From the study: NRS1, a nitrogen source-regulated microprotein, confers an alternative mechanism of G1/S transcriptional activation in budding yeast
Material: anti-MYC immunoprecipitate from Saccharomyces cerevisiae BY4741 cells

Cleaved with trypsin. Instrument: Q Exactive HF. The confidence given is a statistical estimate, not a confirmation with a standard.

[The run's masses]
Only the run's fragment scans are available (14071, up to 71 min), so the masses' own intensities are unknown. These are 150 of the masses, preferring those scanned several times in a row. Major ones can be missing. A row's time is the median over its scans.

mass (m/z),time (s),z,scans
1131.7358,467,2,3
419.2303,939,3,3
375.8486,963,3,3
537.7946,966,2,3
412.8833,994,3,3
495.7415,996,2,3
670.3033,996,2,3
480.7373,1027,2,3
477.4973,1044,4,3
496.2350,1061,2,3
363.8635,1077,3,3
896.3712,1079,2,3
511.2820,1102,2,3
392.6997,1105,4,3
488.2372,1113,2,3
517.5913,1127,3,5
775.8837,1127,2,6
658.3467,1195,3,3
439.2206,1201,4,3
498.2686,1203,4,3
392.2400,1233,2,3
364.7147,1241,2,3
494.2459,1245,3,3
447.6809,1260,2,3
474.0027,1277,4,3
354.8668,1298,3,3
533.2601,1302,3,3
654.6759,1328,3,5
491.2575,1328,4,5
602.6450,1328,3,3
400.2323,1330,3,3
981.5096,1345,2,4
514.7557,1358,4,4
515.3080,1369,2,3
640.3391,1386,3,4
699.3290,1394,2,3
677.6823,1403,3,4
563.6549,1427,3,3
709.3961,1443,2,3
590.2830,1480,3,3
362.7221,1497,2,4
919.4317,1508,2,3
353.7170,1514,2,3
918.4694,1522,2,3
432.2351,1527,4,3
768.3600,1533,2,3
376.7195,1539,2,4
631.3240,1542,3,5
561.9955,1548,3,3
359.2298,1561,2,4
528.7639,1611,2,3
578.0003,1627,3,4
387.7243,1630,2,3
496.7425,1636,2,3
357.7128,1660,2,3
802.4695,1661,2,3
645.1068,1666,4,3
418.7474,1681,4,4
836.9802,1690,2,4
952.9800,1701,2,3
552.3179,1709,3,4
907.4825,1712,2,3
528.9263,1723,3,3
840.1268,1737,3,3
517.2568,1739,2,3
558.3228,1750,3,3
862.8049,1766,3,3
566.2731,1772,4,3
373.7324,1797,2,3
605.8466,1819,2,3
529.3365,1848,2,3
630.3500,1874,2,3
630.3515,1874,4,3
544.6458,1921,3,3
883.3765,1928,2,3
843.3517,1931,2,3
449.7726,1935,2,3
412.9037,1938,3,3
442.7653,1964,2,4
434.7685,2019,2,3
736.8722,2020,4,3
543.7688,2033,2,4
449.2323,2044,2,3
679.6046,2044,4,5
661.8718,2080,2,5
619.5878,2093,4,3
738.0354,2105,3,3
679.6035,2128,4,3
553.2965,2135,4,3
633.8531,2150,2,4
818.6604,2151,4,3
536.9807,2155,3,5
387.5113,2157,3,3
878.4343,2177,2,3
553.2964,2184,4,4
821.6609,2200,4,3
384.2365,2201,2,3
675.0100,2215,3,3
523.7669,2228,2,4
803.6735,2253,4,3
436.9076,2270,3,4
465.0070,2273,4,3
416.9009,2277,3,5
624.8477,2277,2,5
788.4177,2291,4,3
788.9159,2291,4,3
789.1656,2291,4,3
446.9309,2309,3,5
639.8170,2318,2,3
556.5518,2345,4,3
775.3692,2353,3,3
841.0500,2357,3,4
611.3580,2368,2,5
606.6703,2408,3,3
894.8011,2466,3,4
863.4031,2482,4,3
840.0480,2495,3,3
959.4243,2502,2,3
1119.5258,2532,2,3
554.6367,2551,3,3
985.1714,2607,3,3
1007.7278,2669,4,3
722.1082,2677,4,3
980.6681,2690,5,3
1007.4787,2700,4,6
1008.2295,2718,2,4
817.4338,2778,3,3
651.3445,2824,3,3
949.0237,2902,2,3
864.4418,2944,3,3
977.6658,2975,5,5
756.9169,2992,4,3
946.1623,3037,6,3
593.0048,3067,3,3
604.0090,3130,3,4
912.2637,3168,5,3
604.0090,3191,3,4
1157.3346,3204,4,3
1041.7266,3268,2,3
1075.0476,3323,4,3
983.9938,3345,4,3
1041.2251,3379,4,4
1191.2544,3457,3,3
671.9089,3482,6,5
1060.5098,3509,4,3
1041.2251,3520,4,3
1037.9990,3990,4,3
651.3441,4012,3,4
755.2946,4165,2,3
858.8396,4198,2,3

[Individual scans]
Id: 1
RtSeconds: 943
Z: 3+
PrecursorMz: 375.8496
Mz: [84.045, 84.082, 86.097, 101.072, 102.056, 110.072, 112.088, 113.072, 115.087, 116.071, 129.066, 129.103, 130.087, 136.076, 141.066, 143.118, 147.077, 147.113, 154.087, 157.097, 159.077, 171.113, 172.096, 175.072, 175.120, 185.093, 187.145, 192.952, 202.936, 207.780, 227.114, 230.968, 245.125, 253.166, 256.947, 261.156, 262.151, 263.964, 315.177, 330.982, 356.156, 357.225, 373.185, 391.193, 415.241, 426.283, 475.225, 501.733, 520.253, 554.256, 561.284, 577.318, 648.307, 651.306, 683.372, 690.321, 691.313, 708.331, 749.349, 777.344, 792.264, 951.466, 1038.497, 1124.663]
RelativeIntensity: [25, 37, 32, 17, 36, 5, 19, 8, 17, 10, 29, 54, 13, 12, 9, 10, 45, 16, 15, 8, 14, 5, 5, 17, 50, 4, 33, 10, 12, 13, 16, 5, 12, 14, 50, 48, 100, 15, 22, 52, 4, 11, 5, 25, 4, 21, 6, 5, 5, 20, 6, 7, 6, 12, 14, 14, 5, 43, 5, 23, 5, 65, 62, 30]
Rank 1: SSSRGPYESR (99%)
Explained peaks:
ion	m/z
y1	175.12
y2	262.15
y3	391.19
y4	554.26
y5	651.31
y6	708.33
y8	951.47
y9	1038.50
b2	175.07
b5	475.23
y2-NH3	245.13
y3-H2O	373.19
y6-H2O	690.32
a2	147.08
immonium E-H2O	84.05
immonium E	102.06
immonium R-NH3	112.09
immonium Y	136.08

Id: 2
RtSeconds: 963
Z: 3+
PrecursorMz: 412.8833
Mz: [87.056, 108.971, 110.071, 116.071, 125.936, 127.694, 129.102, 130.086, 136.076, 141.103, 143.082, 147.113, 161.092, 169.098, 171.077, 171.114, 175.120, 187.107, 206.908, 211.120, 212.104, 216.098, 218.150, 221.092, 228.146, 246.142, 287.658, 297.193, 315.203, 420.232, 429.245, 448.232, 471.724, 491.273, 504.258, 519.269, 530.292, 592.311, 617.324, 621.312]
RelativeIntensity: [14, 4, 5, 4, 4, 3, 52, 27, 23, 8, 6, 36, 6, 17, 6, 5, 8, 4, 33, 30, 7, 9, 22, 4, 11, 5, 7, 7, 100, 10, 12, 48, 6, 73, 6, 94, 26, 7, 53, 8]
Rank 1: ARYGATSTNPAK (99%)
Explained peaks:
ion	m/z
y1	147.11
y2	218.15
y3	315.20
y4	429.25
y5	530.29
y6	617.32
b2	228.15
b4	448.23
b5	519.27
y1-H2O	129.10
y1-NH3	130.09
y3-H2O	297.19
b2-NH3	211.12
a5	491.27
int(PA-CO)	141.10
int(PA)	169.10
int(NP)	212.10
int(TN)	216.10
int(YG)	221.09
immonium N	87.06
immonium Y	136.08

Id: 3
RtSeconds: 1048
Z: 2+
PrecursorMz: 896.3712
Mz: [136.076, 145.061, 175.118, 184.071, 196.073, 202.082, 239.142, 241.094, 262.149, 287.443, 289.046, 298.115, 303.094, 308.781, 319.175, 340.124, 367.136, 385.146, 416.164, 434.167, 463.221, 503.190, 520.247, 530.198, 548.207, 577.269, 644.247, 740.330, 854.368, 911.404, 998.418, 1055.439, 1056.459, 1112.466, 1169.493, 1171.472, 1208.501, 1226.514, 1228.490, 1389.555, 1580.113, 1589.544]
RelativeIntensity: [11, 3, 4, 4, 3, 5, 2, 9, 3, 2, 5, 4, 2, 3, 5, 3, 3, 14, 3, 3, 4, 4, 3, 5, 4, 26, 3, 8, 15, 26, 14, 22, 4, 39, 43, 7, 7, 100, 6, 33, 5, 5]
Rank 1: GGSGGSYGGGGSGGGYGGGSGSR (99%)
Explained peaks:
ion	m/z
y1	175.12
y2	262.15
y3	319.18
y5	463.22
y6	520.25
y7	577.27
y8	740.33
y10	854.37
y11	911.40
y12	998.42
y13	1055.44
y14	1112.47
y15	1169.49
y16	1226.51
y17	1389.56
b3	202.08
y16-H2O	1208.50
b3-H2O	184.07
b4-H2O	241.09
b5-H2O	298.12
b6-H2O	385.15
b7-H2O	548.21
int(GS)	145.06
immonium Y	136.08

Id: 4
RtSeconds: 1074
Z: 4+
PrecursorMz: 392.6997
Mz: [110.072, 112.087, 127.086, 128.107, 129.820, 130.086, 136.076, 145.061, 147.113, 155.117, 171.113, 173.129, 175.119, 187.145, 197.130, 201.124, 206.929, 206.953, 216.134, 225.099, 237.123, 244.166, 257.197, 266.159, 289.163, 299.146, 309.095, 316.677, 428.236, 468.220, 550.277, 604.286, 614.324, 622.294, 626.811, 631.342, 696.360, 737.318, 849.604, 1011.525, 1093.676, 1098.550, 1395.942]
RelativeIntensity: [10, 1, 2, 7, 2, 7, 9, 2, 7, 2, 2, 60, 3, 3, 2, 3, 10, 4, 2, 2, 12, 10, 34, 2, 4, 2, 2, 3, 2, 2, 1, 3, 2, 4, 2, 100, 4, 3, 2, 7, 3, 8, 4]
Rank 1: TVDGPSHKDWRGGR (99%)
Explained peaks:
ion	m/z
y1	175.12
y3	289.16
y5	631.34
y8	1011.53
y9	1098.55
y11(2+)	626.81
b2	201.12
y4-NH3	428.24
y5-NH3	614.32
a2	173.13
int(SH)	225.10
int(HK)	266.16
int(SHKD)	468.22
immonium H	110.07
immonium R-NH3	112.09

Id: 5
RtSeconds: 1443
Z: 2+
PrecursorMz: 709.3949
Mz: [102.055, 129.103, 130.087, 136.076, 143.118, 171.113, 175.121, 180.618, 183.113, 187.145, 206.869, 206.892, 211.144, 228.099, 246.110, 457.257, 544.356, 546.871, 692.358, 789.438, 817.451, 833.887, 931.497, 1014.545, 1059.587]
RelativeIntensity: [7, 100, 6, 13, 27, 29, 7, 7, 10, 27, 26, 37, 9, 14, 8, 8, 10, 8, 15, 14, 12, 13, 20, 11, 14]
Rank 1: STGLKNASDALKGR (90%)
Explained peaks:
ion	m/z
y1	175.12
y5	544.36
y8	817.45
y9	931.50
y10	1059.59
b3	246.11
b3-H2O	228.10

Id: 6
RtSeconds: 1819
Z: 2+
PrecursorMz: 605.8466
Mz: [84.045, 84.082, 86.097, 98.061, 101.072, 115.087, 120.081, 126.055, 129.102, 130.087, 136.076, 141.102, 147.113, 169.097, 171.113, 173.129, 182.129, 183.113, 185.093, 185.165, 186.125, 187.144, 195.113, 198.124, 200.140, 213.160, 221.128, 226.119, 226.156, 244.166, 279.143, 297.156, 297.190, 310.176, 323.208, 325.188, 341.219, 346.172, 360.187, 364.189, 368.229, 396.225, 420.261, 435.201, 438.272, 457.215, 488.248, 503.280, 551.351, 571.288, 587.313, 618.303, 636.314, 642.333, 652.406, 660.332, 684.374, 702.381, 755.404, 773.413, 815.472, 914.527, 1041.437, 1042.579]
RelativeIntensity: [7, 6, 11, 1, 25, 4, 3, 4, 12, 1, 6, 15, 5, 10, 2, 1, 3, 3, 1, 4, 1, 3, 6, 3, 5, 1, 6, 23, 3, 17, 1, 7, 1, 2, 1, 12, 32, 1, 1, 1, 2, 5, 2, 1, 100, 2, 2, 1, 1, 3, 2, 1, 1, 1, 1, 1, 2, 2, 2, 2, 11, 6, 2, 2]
Rank 1: APQVYTIPPPK (99%)
Explained peaks:
ion	m/z
y1	147.11
y2	244.17
y3	341.22
y4	438.27
y5	551.35
y6	652.41
y7	815.47
y8	914.53
y9	1042.58
b2	169.10
b3	297.16
b4	396.23
b6	660.33
b7	773.41
y1-H2O	129.10
y1-NH3	130.09
y2-H2O	226.16
y3-H2O	323.21
y4-H2O	420.26
b3-H2O	279.14
b6-H2O	642.33
b7-H2O	755.40
a2	141.10
a4	368.23
int(PP)	195.11
int(PQ-CO)	198.12
int(PQ)	226.12
int(PQV)	325.19
int(VYT)	364.19
int(PQVY)	488.25
int(PQVYTI)	702.38
immonium Q-NH3	84.05
immonium K-NH3	84.08
immonium L/I	86.10
immonium Q	101.07
immonium Y	136.08

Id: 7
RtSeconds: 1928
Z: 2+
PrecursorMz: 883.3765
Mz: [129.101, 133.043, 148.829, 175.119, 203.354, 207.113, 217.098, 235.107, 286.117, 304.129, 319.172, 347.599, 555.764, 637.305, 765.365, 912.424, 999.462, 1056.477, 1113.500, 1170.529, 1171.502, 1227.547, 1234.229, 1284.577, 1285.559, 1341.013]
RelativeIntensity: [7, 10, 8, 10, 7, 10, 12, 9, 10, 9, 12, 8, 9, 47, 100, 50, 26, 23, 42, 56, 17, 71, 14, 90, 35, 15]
Rank 1: FSSC(cam)GGGGGSFGAGGGFGSR (99%)
Explained peaks:
ion	m/z
y1	175.12
y3	319.17
y7	637.31
y9	765.37
y10	912.42
y11	999.46
y12	1056.48
y13	1113.50
y14	1170.53
y15	1227.55
y16	1284.58
b2	235.11
b2-H2O	217.10
b3-H2O	304.13
a2	207.11
immonium C(cam)	133.04

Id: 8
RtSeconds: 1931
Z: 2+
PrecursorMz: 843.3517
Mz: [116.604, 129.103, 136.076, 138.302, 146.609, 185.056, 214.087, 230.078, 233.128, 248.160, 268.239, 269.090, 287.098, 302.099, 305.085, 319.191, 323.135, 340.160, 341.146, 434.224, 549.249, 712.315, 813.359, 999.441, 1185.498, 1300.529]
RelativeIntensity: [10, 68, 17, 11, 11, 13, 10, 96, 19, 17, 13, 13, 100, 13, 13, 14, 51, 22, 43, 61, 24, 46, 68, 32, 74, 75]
Rank 1: DNGVDGEWTYDDATK (99%)
Explained peaks:
ion	m/z
y2	248.16
y4	434.22
y5	549.25
y6	712.32
y7	813.36
y8	999.44
y10	1185.50
y11	1300.53
b2	230.08
b3	287.10
y1-H2O	129.10
b3-H2O	269.09
int(DGE)	302.10
immonium Y	136.08

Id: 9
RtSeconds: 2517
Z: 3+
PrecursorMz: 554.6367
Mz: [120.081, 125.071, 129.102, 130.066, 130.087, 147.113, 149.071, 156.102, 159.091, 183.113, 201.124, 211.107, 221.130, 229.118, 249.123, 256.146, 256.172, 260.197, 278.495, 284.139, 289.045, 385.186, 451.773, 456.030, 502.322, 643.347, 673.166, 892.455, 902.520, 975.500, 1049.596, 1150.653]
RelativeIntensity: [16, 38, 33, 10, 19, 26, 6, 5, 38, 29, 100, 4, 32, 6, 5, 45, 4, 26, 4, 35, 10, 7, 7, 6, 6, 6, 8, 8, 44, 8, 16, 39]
Rank 1: EVPWTFGGGTKLEIK (99%)
Explained peaks:
ion	m/z
y1	147.11
y2	260.20
y4	502.32
y9	902.52
y9(2+)	451.77
y10	1049.60
y11	1150.65
b2	229.12
y1-H2O	129.10
y1-NH3	130.09
b2-H2O	211.11
a2	201.12
int(TF-CO)	221.13
int(TF)	249.12
int(PW-CO)	256.15
int(PW)	284.14
int(PWT)	385.19
immonium F	120.08
immonium W	159.09

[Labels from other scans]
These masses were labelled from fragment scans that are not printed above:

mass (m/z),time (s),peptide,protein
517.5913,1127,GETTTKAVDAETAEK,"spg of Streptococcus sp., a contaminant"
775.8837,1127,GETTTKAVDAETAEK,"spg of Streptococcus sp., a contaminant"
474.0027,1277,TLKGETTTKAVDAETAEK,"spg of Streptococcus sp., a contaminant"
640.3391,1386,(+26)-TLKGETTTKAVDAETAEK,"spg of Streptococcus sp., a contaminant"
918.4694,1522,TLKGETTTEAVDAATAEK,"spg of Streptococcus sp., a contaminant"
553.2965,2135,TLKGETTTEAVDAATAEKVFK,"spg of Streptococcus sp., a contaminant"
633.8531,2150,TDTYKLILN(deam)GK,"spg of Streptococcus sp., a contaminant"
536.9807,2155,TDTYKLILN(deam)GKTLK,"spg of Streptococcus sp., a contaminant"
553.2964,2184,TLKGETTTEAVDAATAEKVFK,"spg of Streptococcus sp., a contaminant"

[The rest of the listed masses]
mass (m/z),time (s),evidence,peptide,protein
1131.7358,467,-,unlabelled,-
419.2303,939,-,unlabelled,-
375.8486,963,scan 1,SSSRGPYESR,"HRNR of Homo sapiens, a contaminant"
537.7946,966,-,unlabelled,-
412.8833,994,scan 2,ARYGATSTNPAK,RPL17A (or a close relative)
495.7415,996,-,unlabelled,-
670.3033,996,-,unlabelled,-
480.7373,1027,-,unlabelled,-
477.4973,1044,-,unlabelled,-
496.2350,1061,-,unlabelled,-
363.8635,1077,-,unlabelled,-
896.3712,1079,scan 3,GGSGGSYGGGGSGGGYGGGSGSR,"KRT9 of Homo sapiens (or a close relative), a contaminant"
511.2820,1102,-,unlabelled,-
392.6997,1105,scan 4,TVDGPSHKDWRGGR,TDH3 (or a close relative)
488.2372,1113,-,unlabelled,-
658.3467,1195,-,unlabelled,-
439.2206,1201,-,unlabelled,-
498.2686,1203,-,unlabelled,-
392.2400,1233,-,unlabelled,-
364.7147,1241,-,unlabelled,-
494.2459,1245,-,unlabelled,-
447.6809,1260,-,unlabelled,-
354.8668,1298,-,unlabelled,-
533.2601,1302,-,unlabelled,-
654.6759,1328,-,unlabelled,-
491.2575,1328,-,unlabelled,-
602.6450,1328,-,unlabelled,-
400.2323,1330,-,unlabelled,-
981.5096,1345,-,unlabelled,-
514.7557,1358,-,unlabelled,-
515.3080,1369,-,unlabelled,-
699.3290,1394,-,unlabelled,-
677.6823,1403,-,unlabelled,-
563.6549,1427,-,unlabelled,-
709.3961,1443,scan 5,STGLKNASDALKGR,RPS1B
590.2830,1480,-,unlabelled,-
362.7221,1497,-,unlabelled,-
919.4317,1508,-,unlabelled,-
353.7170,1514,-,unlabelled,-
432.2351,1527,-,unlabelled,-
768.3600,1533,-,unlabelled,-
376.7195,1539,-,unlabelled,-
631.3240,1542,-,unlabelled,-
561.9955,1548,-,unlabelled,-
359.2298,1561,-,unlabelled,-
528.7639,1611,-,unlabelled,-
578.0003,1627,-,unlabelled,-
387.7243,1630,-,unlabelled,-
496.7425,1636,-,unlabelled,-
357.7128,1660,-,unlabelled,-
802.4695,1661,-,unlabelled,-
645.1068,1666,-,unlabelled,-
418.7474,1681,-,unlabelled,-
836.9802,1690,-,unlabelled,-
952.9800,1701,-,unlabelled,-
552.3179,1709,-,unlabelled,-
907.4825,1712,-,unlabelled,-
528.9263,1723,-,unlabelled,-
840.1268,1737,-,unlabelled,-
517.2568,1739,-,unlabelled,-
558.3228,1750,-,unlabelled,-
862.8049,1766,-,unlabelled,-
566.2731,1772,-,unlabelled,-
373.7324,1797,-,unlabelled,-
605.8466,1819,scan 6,APQVYTIPPPK,-
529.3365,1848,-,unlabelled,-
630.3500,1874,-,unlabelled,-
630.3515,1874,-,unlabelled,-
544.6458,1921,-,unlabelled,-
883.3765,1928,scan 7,FSSC(cam)GGGGGSFGAGGGFGSR,"KRT1 of Homo sapiens (or a close relative), a contaminant"
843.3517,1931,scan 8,DNGVDGEWTYDDATK,"spg of Streptococcus sp., a contaminant"
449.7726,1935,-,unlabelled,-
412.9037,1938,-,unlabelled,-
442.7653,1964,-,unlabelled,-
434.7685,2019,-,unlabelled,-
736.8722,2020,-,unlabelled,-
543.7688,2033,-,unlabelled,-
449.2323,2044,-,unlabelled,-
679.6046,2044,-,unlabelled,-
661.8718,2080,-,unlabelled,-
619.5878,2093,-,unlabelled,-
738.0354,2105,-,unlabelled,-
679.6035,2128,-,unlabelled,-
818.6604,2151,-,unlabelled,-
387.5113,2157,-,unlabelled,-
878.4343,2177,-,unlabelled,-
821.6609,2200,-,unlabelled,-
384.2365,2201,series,"probably an ethoxylated polymer, in a series 44.026 Da apart in neutral mass",-
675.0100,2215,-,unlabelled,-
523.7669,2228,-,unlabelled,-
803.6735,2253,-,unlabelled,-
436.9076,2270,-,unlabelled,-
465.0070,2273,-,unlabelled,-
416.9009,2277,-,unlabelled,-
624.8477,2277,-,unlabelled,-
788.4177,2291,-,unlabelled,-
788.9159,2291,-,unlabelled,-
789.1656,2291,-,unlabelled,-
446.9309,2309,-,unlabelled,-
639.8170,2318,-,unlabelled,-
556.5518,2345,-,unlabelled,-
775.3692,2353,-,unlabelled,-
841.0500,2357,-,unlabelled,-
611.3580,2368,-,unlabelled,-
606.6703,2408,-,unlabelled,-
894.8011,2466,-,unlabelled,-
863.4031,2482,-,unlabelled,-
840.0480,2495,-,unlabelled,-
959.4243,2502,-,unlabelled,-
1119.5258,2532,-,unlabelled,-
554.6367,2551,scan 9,EVPWTFGGGTKLEIK,-
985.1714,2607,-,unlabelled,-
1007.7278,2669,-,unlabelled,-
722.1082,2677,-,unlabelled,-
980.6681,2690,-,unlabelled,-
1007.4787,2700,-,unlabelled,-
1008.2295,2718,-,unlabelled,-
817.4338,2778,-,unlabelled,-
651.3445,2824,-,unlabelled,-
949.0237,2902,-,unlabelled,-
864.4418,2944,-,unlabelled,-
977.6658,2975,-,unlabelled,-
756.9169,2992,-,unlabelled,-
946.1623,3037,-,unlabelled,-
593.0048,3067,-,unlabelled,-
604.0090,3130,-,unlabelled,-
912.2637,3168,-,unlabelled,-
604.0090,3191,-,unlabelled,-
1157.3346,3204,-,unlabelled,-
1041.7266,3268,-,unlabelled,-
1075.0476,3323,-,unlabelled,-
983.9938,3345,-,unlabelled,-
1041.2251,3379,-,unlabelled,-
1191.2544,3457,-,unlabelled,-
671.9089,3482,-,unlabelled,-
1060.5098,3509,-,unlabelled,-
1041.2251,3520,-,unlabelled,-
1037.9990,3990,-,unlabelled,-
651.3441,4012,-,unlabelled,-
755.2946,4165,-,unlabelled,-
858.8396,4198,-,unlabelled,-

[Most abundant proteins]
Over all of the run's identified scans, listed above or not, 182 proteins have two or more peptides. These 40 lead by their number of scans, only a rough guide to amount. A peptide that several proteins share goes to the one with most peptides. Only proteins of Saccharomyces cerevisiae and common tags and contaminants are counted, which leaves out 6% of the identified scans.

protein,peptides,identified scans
"Immunoglobulin G-binding protein G (spg, P06654, Streptococcus sp.), a common contaminant",36,128
"Heat shock protein SSA2 (SSA2, P10592)",27,51
"Ribosome-associated molecular chaperone SSB2 (SSB2, P40150)",32,49
"Keratin, type II cytoskeletal 1 (KRT1, P04264, Homo sapiens), a common contaminant",26,43
"Enolase 2 (ENO2, P00925)",24,40
"Keratin, type I cytoskeletal 9 (KRT9, P35527, Homo sapiens), a common contaminant",19,35
"Import motor subunit, mitochondrial (SSC1, P0CS90)",19,30
"Glyceraldehyde-3-phosphate dehydrogenase 3 (TDH3, P00359)",15,28
"Large ribosomal subunit protein uL4A (RPL4A, P10664)",14,25
"Phosphoglycerate kinase (PGK1, P00560)",16,24
"Keratin, type II cytoskeletal 2 epidermal (KRT2, P35908, Homo sapiens), a common contaminant",20,23
"Keratin, type I cytoskeletal 10 (KRT10, P13645, Homo sapiens), a common contaminant",18,22
"F-actin capping regulator BSP1 (BSP1, Q06604)",18,21
"Pyruvate kinase 1 (CDC19, P00549)",16,19
"Large ribosomal subunit protein uL2B (RPL2B, P0CX46)",15,19
"Large ribosomal subunit protein uL30A (RPL7A, P05737)",10,19
"Trypsin (P00761, Sus scrofa), a common contaminant",5,19
"Fatty acid synthase subunit alpha (FAS2, P19097)",15,17
"Large ribosomal subunit protein eL8B (RPL8B, P29453)",12,17
"Large ribosomal subunit protein uL3 (RPL3, P14126)",13,16
"Large ribosomal subunit protein uL22A (RPL17A, P05740)",11,16
"Elongation factor 1-alpha (TEF1, P02994)",10,15
"Alpha-S2-casein (CSN1S2, P02663, Bos taurus), a common contaminant",8,15
"Large ribosomal subunit protein eL13A (RPL13A, Q12690) (or a close relative)",11,14
"Small ribosomal subunit protein eS1B (RPS1B, P23248)",11,14
"Pyruvate decarboxylase isozyme 1 (PDC1, P06169)",11,14
"Keratin, type II cytoskeletal 5 (KRT5, P13647, Homo sapiens), a common contaminant",13,13
"Elongation factor 2 (EFT1, P32324)",12,13
"Elongation factor 3A (YEF3, P16521)",10,13
"Alcohol dehydrogenase 1 (ADH1, P00330)",10,13
"Large ribosomal subunit protein eL36B (RPL36B, O14455)",10,13
"Large ribosomal subunit protein eL20A (RPL20A, P0CX23)",9,13
"Fructose-bisphosphate aldolase (FBA1, P14540)",10,12
"Large ribosomal subunit protein uL13B (RPL16B, P26785)",10,12
"Small ribosomal subunit protein uS11A (RPS14A, P06367)",9,12
"Heat shock protein homolog SSE1 (SSE1, P32589)",9,12
"Argininosuccinate synthase (ARG1, P22768)",11,11
"Small ribosomal subunit protein eS6A (RPS6A, P0CX37)",10,11
"Large ribosomal subunit protein uL24A (RPL26A, P05743)",8,11
"Small ribosomal subunit protein uS5 (RPS2, P25443)",9,10